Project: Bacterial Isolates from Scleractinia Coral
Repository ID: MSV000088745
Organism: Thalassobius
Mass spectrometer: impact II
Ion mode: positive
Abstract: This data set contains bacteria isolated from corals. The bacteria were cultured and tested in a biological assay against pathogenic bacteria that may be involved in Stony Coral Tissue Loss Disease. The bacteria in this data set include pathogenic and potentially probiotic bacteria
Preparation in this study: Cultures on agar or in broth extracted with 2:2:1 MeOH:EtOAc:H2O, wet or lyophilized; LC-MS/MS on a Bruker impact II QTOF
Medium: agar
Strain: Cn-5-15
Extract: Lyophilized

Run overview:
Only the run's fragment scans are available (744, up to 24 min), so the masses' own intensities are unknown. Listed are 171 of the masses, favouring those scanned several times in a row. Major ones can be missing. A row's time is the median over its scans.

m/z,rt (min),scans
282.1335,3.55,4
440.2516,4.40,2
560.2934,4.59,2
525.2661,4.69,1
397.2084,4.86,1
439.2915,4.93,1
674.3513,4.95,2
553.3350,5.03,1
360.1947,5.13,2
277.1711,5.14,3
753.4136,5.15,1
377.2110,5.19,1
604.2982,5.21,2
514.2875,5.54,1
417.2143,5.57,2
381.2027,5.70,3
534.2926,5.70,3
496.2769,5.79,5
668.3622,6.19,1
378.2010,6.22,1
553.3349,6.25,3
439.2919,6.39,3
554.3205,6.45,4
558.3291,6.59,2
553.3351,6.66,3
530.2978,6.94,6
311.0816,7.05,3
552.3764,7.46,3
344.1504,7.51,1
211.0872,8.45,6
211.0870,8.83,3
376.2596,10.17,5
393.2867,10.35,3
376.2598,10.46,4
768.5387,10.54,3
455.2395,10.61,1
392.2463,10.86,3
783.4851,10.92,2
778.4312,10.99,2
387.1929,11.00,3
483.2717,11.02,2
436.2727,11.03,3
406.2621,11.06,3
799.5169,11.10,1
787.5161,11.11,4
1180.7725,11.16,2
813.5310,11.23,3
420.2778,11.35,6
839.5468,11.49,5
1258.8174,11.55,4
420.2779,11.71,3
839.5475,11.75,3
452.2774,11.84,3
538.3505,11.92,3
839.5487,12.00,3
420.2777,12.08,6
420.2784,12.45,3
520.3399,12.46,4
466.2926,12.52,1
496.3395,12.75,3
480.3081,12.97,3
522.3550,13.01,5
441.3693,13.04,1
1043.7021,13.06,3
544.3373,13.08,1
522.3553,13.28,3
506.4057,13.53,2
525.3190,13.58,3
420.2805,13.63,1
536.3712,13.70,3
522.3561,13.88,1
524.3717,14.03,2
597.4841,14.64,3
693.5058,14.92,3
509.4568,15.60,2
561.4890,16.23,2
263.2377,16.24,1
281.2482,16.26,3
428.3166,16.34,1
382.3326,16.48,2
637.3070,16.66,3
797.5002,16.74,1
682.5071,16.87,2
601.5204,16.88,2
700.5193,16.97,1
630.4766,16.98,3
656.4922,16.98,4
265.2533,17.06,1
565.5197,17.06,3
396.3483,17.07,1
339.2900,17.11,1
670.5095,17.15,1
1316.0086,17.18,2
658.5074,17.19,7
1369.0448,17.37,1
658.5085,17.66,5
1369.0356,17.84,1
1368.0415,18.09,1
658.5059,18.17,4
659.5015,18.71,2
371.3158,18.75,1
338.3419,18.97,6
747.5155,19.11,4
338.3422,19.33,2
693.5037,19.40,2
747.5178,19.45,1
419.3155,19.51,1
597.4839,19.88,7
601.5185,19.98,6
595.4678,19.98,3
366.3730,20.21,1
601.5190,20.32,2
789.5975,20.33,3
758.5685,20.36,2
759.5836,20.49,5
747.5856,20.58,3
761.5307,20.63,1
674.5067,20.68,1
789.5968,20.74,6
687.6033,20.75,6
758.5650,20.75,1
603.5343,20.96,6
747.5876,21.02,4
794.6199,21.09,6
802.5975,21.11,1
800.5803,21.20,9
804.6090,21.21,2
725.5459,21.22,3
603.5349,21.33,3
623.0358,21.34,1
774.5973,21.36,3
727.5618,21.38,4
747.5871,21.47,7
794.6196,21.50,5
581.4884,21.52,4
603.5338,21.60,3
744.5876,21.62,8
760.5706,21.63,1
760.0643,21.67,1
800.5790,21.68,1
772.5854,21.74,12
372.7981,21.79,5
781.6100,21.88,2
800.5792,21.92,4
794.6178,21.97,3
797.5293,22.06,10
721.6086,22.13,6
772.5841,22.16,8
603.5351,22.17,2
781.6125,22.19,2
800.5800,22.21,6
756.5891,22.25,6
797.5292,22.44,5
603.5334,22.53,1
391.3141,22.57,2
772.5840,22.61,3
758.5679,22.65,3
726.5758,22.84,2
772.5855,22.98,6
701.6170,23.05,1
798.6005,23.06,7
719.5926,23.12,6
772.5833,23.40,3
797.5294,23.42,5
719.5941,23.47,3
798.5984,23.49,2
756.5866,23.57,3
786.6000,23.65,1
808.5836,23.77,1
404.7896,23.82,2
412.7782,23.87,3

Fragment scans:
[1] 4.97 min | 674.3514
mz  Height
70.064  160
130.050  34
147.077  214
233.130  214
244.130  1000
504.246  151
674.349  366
Tentatively CC(N)C(=O)NC(C(=O)N1CCCC1C(=O)NC(Cc1ccc(O)cc1)C(=O)N1CCCC1C(=O)NC(CCC(N)=O)C(=O)O)C(C)C or a related isomer (C32H47N7O9, [M+H]+).
Peak assignments:
m/z 70.064 C4H8N+
m/z 147.077 C5H11N2O3+
m/z 233.130 C13H17N2O2+
m/z 504.246 C24H34N5O7+
m/z 674.349 precursor

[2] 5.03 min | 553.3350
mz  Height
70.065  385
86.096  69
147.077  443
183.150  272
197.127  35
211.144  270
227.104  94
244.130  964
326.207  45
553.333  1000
Tentatively CC(C)CC(N)C(=O)N1CCCC1C(=O)NC(C(=O)N1CCCC1C(=O)NC(CCC(N)=O)C(=O)O)C(C)C or a related isomer (C26H44N6O7, [M+H]+).
Peak assignments:
m/z 70.065 C4H8N+
m/z 86.096 C5H12N+
m/z 147.077 C5H11N2O3+
m/z 183.150 C10H19N2O+
m/z 211.144 C11H19N2O2+
m/z 244.130 C10H18N3O4+
m/z 326.207 C16H28N3O4+
m/z 553.333 precursor

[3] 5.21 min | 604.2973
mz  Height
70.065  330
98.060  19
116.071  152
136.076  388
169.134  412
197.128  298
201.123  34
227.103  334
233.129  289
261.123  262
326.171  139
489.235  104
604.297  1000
[M+H]+ of C29H41N5O9; probably beta-casochemotide-1, CC(C)C(NC(=O)C1CCCN1C(=O)C(N)Cc1ccc(O)cc1)C(=O)NC(CCC(=O)O)C(=O)N1CCCC1C(=O)O or a near isomer. Likely class: Polypeptides.
Peak assignments:
m/z 70.065 C4H8N+
m/z 98.060 C5H8NO+
m/z 116.071 C5H10NO2+
m/z 136.076 C8H10NO+
m/z 169.134 C9H17N2O+
m/z 197.128 C10H17N2O2+
m/z 201.123 C9H17N2O3+
m/z 227.103 C10H15N2O4+
m/z 233.129 C13H17N2O2+
m/z 261.123 C14H17N2O3+
m/z 326.171 C15H24N3O5+
m/z 489.235 C24H33N4O7+
m/z 604.297 precursor

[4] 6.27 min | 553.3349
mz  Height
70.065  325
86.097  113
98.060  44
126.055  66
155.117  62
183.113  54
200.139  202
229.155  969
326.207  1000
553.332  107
Tentatively CCC(C)C(NC(=O)C(N)CC(N)=O)C(=O)N1CCCC1C(=O)N1CCCC1C(=O)NC(CC(C)C)C(=O)O or a related isomer (C26H44N6O7, [M+H]+). Likely class: Polypeptides. A better scan would help confirm this.
Peak assignments:
m/z 70.065 C4H8N+
m/z 86.097 C5H12N+
m/z 98.060 C5H8NO+
m/z 126.055 C6H8NO2+
m/z 155.117 C8H15N2O+
m/z 183.113 C9H15N2O2+
m/z 200.139 C9H18N3O2+
m/z 229.155 C11H21N2O3+
m/z 326.207 C16H28N3O4+
m/z 553.332 precursor

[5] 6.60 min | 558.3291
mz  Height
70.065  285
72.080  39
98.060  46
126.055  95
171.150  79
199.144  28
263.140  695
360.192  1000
[M+H]+ of C29H43N5O6; probably CC(C)C(N)C(=O)NC(C(=O)N1CCCC1C(=O)N1CCCC1C(=O)NC(Cc1ccccc1)C(=O)O)C(C)C or a near isomer. Likely class: Polypeptides.
Peak assignments:
m/z 70.065 C4H8N+
m/z 98.060 C5H8NO+
m/z 126.055 C6H8NO2+
m/z 171.150 C9H19N2O+
m/z 263.140 C14H19N2O3+
m/z 360.192 C19H26N3O4+

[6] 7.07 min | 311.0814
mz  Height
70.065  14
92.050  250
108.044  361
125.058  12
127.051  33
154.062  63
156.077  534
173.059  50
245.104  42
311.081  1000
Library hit: Sulfadimethoxine; C12H14N4O4S; [M+H]+; COc1cc(NS(=O)(=O)c2ccc(N)cc2)nc(OC)n1. (Benzenoids > Benzene and substituted derivatives).
Peak assignments:
m/z 92.050 C6H6N+ from *c1ccc(N)cc1
m/z 108.044 C6H6NO+
m/z 127.051 C5H7N2O2+
m/z 154.062 C6H8N3O2+ from *Nc1cc(OC)nc(OC)n1
m/z 156.077 C6H10N3O2+ from *Nc1cc(OC)nc(OC)n1
m/z 245.104 C12H13N4O2+
m/z 311.081 precursor

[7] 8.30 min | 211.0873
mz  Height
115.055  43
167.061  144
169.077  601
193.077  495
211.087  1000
[M+H]+ of C13H10N2O, probably 1-acetyl beta carboline, CC(=O)c1nccc2c1[nH]c1ccccc12.
Ranked candidates for C13H10N2O [M+H]+:
1-acetyl beta carboline, CC(=O)c1nccc2c1[nH]c1ccccc12, p=0.74
1-(3H-benzo[e]benzimidazol-2-yl)ethanone, CC(=O)c1nc2c(ccc3ccccc32)[nH]1, p=0.05
something else, p=0.21
Peak assignments:
m/z 115.055 C9H7+
m/z 167.061 C11H7N2+
m/z 169.077 C11H9N2+
m/z 193.077 C13H9N2+
m/z 211.087 precursor

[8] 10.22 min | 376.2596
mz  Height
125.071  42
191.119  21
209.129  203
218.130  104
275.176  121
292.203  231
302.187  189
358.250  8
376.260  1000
[M+H]+ of C21H33N3O3; best candidate, uncertain: CC(C)(C)C(=O)Nc1cc(NC(=O)C(C)(C)C)cc(NC(=O)C(C)(C)C)c1. Likely class: Benzene and substituted derivatives.
Ranked candidates for C21H33N3O3 [M+H]+:
CC(C)(C)C(=O)Nc1cc(NC(=O)C(C)(C)C)cc(NC(=O)C(C)(C)C)c1, p=0.69
something else, p=0.31
Peak assignments:
m/z 125.071 C6H9N2O+
m/z 209.129 C11H17N2O2+
m/z 218.130 C12H16N3O+
m/z 275.176 C16H23N2O2+
m/z 292.203 C16H26N3O2+
m/z 302.187 C17H24N3O2+
m/z 376.260 precursor

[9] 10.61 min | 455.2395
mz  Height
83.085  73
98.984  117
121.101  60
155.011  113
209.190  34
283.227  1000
[M+H]+ of LPG 14:1, C20H39O9P.
Peak assignments:
m/z 83.085 C6H11+
m/z 98.984 H4O4P+
m/z 121.101 C9H13+
m/z 155.011 C3H8O5P+
m/z 283.227 C17H31O3+

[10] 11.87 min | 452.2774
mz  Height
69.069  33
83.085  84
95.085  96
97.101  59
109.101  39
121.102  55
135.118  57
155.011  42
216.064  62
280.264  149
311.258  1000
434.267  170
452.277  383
LPE 16:1, C21H42NO7P, [M+H]+; lysophosphatidylethanolamine by its class-specific fragments. Double-bond position and branching are not determined.
Peak assignments:
m/z 83.085 C6H11+
m/z 95.085 C7H11+
m/z 97.101 C7H13+
m/z 121.102 C9H13+
m/z 135.118 C10H15+
m/z 155.011 C3H8O5P+
m/z 216.064 C5H15NO6P+
m/z 280.264 C18H34NO+
m/z 311.258 C19H35O3+
m/z 434.267 C21H41NO6P+
m/z 452.277 precursor

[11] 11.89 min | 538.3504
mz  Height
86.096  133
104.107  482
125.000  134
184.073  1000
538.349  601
[M+H]+ of LPC 18:1;O, C26H52NO8P.
Peak assignments:
m/z 86.096 C5H12N+
m/z 104.107 C5H14NO+
m/z 125.000 C2H6O4P+
m/z 184.073 C5H15NO4P+
m/z 538.349 precursor

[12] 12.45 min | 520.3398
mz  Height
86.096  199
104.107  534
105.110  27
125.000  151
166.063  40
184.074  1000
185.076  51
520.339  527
[M+H]+ of LPC 18:2, C26H50NO7P (rule-based lipid annotation). The chain is known only by its carbons and double bonds.
Peak assignments:
m/z 86.096 C5H12N+
m/z 104.107 C5H14NO+
m/z 125.000 C2H6O4P+
m/z 184.074 C5H15NO4P+
m/z 520.339 precursor

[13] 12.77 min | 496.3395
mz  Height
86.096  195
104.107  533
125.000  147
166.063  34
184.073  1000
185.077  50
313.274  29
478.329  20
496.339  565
[M+H]+ of LPC 16:0, C24H50NO7P (rule-based lipid annotation).
Peak assignments:
m/z 86.096 C5H12N+
m/z 104.107 C5H14NO+
m/z 125.000 C2H6O4P+
m/z 184.073 C5H15NO4P+
m/z 496.339 precursor

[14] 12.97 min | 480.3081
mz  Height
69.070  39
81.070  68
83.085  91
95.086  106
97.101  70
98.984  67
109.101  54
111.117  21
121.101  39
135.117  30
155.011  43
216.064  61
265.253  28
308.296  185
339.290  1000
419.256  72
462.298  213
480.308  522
[M+H]+ of LPE 18:1, C23H46NO7P (rule-based lipid annotation).
Peak assignments:
m/z 81.070 C6H9+
m/z 83.085 C6H11+
m/z 95.086 C7H11+
m/z 97.101 C7H13+
m/z 98.984 H4O4P+
m/z 109.101 C8H13+
m/z 155.011 C3H8O5P+
m/z 216.064 C5H15NO6P+
m/z 308.296 C20H38NO+
m/z 339.290 C21H39O3+
m/z 419.256 C21H40O6P+
m/z 462.298 C23H45NO6P+
m/z 480.308 precursor

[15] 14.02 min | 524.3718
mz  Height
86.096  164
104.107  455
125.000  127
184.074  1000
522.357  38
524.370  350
Lipid: LPC 18:0 (C26H54NO7P, [M+H]+).
Peak assignments:
m/z 86.096 C5H12N+
m/z 104.107 C5H14NO+
m/z 125.000 C2H6O4P+
m/z 184.074 C5H15NO4P+
m/z 524.370 precursor

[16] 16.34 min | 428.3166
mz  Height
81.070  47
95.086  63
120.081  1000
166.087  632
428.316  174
Tentatively the lipid FA 18:2 amide of phenylalanine (C27H41NO3, [M+H]+).
Peak assignments:
m/z 81.070 C6H9+
m/z 95.086 C7H11+
m/z 120.081 C8H10N+
m/z 166.087 C9H12NO2+
m/z 428.316 precursor

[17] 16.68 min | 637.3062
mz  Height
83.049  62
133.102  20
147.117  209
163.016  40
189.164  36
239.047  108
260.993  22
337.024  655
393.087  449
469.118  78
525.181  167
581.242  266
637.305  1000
[M+H]+ of C33H50O8P2; best candidate, uncertain: CC(C)(C)c1ccc(OP2(=O)OCC3(CO2)COP(=O)(Oc2ccc(C(C)(C)C)cc2C(C)(C)C)OC3)c(C(C)(C)C)c1.
Ranked candidates for C33H50O8P2 [M+H]+:
CC(C)(C)c1ccc(OP2(=O)OCC3(CO2)COP(=O)(Oc2ccc(C(C)(C)C)cc2C(C)(C)C)OC3)c(C(C)(C)C)c1, p=0.64
something else, p=0.36
Peak assignments:
m/z 83.049 C5H7O+
m/z 147.117 C11H15+
m/z 163.016 C5H8O4P+
m/z 189.164 C14H21+
m/z 239.047 C11H12O4P+
m/z 337.024 C11H15O8P2+
m/z 393.087 C15H23O8P2+
m/z 469.118 C21H27O8P2+
m/z 525.181 C25H35O8P2+
m/z 581.242 C29H43O8P2+
m/z 637.305 precursor

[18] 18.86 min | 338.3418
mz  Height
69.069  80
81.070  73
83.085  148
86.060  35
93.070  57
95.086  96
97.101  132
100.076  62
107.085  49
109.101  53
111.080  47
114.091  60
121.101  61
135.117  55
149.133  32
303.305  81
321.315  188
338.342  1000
Tentative: FA 22:1 amide (C22H43NO, [M+H]+).
Peak assignments:
m/z 69.069 C5H9+
m/z 81.070 C6H9+
m/z 83.085 C6H11+
m/z 86.060 C4H8NO+
m/z 93.070 C7H9+
m/z 95.086 C7H11+
m/z 97.101 C7H13+
m/z 100.076 C5H10NO+
m/z 107.085 C8H11+
m/z 109.101 C8H13+
m/z 111.080 C7H11O+
m/z 114.091 C6H12NO+
m/z 121.101 C9H13+
m/z 135.117 C10H15+
m/z 149.133 C11H17+
m/z 303.305 C22H39+
m/z 321.315 C22H41O+
m/z 338.342 precursor

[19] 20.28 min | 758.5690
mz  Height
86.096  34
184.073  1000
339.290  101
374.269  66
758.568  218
[M+H]+ of PC 34:2, C42H80NO8P.
Peak assignments:
m/z 184.073 C5H15NO4P+
m/z 339.290 C21H39O3+
m/z 374.269 C23H36NO3+
m/z 758.568 precursor

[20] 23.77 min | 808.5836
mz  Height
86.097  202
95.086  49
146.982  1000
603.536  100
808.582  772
Probably PC 36:2, C44H84NO8P, as [M+Na]+.
Peak assignments:
m/z 86.097 C5H12N+
m/z 95.086 C7H11+
m/z 146.982 C2H5NaO4P+
m/z 603.536 C39H71O4+
m/z 808.582 precursor

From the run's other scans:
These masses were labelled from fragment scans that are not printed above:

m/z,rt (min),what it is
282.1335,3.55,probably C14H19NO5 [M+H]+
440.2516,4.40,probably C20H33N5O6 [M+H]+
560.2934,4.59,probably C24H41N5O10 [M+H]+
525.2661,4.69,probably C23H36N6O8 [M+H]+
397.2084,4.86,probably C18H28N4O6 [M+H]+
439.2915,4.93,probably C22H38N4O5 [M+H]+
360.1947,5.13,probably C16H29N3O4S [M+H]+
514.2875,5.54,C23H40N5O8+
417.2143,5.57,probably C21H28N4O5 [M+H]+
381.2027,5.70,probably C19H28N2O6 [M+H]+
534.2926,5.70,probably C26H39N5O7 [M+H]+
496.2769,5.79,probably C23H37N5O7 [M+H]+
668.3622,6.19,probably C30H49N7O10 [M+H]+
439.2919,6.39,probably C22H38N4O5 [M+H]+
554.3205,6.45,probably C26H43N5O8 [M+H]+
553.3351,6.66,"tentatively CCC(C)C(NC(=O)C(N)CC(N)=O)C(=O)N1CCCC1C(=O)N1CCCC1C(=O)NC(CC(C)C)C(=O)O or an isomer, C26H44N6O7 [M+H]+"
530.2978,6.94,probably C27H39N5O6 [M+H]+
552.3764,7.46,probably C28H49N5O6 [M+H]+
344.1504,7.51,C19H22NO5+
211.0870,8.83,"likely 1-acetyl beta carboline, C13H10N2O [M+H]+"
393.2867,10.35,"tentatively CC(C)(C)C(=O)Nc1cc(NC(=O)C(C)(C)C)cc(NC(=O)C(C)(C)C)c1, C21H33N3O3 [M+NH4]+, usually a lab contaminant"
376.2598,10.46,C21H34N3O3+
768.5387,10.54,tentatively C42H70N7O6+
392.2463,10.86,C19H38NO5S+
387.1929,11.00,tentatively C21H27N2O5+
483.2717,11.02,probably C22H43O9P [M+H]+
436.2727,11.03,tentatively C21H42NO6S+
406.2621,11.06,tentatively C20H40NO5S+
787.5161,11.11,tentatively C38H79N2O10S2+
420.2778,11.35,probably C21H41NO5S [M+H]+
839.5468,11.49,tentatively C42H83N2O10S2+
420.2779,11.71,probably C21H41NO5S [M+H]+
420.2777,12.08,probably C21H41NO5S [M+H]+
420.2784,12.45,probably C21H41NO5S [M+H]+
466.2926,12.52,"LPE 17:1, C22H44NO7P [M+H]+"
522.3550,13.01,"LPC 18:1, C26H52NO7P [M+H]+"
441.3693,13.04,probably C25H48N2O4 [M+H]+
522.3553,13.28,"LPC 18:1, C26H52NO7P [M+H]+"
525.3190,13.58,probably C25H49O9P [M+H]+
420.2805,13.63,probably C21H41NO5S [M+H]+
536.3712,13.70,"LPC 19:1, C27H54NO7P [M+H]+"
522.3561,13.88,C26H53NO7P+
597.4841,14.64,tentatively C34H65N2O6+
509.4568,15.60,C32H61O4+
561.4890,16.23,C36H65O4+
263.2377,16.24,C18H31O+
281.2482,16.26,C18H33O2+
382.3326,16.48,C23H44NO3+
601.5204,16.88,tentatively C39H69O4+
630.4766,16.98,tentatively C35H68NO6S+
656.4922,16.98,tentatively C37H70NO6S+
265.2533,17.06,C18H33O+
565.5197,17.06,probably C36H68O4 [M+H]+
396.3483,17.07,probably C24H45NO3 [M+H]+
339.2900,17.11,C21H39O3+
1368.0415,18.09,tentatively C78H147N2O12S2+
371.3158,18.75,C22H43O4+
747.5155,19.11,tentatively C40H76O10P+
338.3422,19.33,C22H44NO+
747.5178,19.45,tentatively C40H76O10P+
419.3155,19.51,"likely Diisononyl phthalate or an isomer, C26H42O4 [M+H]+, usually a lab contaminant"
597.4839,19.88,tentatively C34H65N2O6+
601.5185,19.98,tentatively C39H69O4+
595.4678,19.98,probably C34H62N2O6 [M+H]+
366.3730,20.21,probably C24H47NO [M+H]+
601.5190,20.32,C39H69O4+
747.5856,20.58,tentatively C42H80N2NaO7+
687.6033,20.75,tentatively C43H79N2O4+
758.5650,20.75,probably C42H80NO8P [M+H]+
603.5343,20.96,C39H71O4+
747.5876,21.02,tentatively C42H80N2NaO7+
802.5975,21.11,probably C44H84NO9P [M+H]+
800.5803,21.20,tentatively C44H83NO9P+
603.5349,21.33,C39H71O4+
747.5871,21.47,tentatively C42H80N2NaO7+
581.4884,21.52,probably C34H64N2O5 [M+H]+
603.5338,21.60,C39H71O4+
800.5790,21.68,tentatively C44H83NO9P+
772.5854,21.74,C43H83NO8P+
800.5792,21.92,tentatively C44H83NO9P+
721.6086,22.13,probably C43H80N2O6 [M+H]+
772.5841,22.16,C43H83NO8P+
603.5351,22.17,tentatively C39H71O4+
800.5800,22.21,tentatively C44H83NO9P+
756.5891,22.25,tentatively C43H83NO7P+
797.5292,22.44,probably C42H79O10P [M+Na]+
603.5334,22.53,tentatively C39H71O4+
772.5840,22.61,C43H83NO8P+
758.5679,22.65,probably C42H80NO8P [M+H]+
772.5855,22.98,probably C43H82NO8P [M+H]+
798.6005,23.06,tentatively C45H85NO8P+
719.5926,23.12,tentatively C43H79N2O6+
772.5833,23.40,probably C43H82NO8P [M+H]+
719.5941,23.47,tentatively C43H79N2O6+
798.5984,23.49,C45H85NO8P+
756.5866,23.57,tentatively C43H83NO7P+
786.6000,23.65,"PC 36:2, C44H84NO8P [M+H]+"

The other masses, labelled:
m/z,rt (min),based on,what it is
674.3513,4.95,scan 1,"tentatively CC(N)C(=O)NC(C(=O)N1CCCC1C(=O)NC(Cc1ccc(O)cc1)C(=O)N1CCCC1C(=O)NC(CCC(N)=O)C(=O)O)C(C)C or an isomer, C32H47N7O9 [M+H]+"
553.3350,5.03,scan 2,"tentatively CC(C)CC(N)C(=O)N1CCCC1C(=O)NC(C(=O)N1CCCC1C(=O)NC(CCC(N)=O)C(=O)O)C(C)C or an isomer, C26H44N6O7 [M+H]+"
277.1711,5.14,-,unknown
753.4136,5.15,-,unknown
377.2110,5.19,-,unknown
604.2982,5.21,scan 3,"likely beta-casochemotide-1 or an isomer, C29H41N5O9 [M+H]+"
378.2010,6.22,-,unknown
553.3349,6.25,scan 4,"tentatively CCC(C)C(NC(=O)C(N)CC(N)=O)C(=O)N1CCCC1C(=O)N1CCCC1C(=O)NC(CC(C)C)C(=O)O or an isomer, C26H44N6O7 [M+H]+"
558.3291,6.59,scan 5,"likely CC(C)C(N)C(=O)NC(C(=O)N1CCCC1C(=O)N1CCCC1C(=O)NC(Cc1ccccc1)C(=O)O)C(C)C or an isomer, C29H43N5O6 [M+H]+"
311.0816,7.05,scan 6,"putatively Sulfadimethoxine, C12H14N4O4S [M+H]+, often an added standard"
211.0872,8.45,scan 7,"likely 1-acetyl beta carboline, C13H10N2O [M+H]+"
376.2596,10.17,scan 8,"tentatively CC(C)(C)C(=O)Nc1cc(NC(=O)C(C)(C)C)cc(NC(=O)C(C)(C)C)c1, C21H33N3O3 [M+H]+, usually a lab contaminant"
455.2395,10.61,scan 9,"LPG 14:1, C20H39O9P [M+H]+"
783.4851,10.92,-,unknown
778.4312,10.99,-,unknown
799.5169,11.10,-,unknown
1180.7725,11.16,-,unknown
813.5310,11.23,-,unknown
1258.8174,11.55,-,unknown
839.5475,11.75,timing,probably [2M+H]+ of the molecule that gives 420.2779 (C21H41NO5S)
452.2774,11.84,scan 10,"LPE 16:1, C21H42NO7P [M+H]+"
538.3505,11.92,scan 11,"LPC 18:1;O, C26H52NO8P [M+H]+"
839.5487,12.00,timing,probably [2M+H]+ of the molecule that gives 420.2777 (C21H41NO5S)
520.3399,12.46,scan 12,"LPC 18:2, C26H50NO7P [M+H]+"
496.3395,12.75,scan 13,"LPC 16:0, C24H50NO7P [M+H]+"
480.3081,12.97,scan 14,"LPE 18:1, C23H46NO7P [M+H]+"
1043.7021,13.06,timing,probably [2M+H]+ of the molecule that gives 522.3550 (LPC 18:1)
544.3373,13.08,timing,probably [M+Na]+ of the molecule that gives 522.3550 (LPC 18:1)
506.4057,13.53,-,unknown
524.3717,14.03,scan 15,"LPC 18:0, C26H54NO7P [M+H]+"
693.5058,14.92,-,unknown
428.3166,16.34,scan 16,"tentatively FA 18:2 amide of phenylalanine, C27H41NO3 [M+H]+"
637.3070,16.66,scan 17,"tentatively CC(C)(C)c1ccc(OP2(=O)OCC3(CO2)COP(=O)(Oc2ccc(C(C)(C)C)cc2C(C)(C)C)OC3)c(C(C)(C)C)c1, C33H50O8P2 [M+H]+, usually a lab contaminant"
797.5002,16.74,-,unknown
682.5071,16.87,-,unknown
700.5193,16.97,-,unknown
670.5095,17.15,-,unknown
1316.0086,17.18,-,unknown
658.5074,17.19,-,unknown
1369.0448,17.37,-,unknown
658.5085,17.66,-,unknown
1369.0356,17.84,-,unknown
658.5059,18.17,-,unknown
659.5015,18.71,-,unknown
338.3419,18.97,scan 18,"tentatively FA 22:1 amide or an isomer, C22H43NO [M+H]+, usually a lab contaminant"
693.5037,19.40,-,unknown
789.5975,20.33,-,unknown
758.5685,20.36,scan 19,"PC 34:2, C42H80NO8P [M+H]+"
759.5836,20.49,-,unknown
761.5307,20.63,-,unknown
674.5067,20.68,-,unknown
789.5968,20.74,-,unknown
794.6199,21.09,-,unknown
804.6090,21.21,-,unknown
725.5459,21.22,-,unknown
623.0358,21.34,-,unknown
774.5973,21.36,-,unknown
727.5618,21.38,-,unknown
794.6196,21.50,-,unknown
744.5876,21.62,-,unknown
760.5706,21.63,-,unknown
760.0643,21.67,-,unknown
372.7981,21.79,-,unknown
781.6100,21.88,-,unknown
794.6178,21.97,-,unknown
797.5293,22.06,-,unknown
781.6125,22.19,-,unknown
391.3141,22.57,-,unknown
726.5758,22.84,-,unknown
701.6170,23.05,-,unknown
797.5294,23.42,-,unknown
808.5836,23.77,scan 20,"likely PC 36:2, C44H84NO8P [M+Na]+"
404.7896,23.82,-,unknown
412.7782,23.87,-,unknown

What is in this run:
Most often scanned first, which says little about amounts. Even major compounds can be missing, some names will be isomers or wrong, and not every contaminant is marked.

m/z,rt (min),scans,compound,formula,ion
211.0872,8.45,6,likely 1-acetyl beta carboline,C13H10N2O,[M+H]+
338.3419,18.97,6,"tentatively FA 22:1 amide or an isomer, usually a lab contaminant",C22H43NO,[M+H]+
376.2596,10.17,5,"tentatively CC(C)(C)C(=O)Nc1cc(NC(=O)C(C)(C)C)cc(NC(=O)C(C)(C)C)c1, usually a lab contaminant",C21H33N3O3,[M+H]+
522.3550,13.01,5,LPC 18:1,C26H52NO7P,[M+H]+
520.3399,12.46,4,LPC 18:2,C26H50NO7P,[M+H]+
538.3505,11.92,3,LPC 18:1;O,C26H52NO8P,[M+H]+
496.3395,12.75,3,LPC 16:0,C24H50NO7P,[M+H]+
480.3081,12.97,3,LPE 18:1,C23H46NO7P,[M+H]+
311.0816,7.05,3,"putatively Sulfadimethoxine, often an added standard",C12H14N4O4S,[M+H]+
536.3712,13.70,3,LPC 19:1,C27H54NO7P,[M+H]+
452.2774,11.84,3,LPE 16:1,C21H42NO7P,[M+H]+
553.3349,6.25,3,tentatively CCC(C)C(NC(=O)C(N)CC(N)=O)C(=O)N1CCCC1C(=O)N1CCCC1C(=O)NC(CC(C)C)C(=O)O or an isomer,C26H44N6O7,[M+H]+
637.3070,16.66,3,"tentatively CC(C)(C)c1ccc(OP2(=O)OCC3(CO2)COP(=O)(Oc2ccc(C(C)(C)C)cc2C(C)(C)C)OC3)c(C(C)(C)C)c1, usually a lab contaminant",C33H50O8P2,[M+H]+
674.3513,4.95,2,tentatively CC(N)C(=O)NC(C(=O)N1CCCC1C(=O)NC(Cc1ccc(O)cc1)C(=O)N1CCCC1C(=O)NC(CCC(N)=O)C(=O)O)C(C)C or an isomer,C32H47N7O9,[M+H]+
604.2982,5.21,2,likely beta-casochemotide-1 or an isomer,C29H41N5O9,[M+H]+
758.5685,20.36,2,PC 34:2,C42H80NO8P,[M+H]+
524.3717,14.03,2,LPC 18:0,C26H54NO7P,[M+H]+
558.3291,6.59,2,likely CC(C)C(N)C(=O)NC(C(=O)N1CCCC1C(=O)N1CCCC1C(=O)NC(Cc1ccccc1)C(=O)O)C(C)C or an isomer,C29H43N5O6,[M+H]+
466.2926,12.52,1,LPE 17:1,C22H44NO7P,[M+H]+
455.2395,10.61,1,LPG 14:1,C20H39O9P,[M+H]+
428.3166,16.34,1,tentatively FA 18:2 amide of phenylalanine,C27H41NO3,[M+H]+
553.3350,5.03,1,tentatively CC(C)CC(N)C(=O)N1CCCC1C(=O)NC(C(=O)N1CCCC1C(=O)NC(CCC(N)=O)C(=O)O)C(C)C or an isomer,C26H44N6O7,[M+H]+
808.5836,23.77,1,likely PC 36:2,C44H84NO8P,[M+Na]+
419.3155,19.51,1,"likely Diisononyl phthalate or an isomer, usually a lab contaminant",C26H42O4,[M+H]+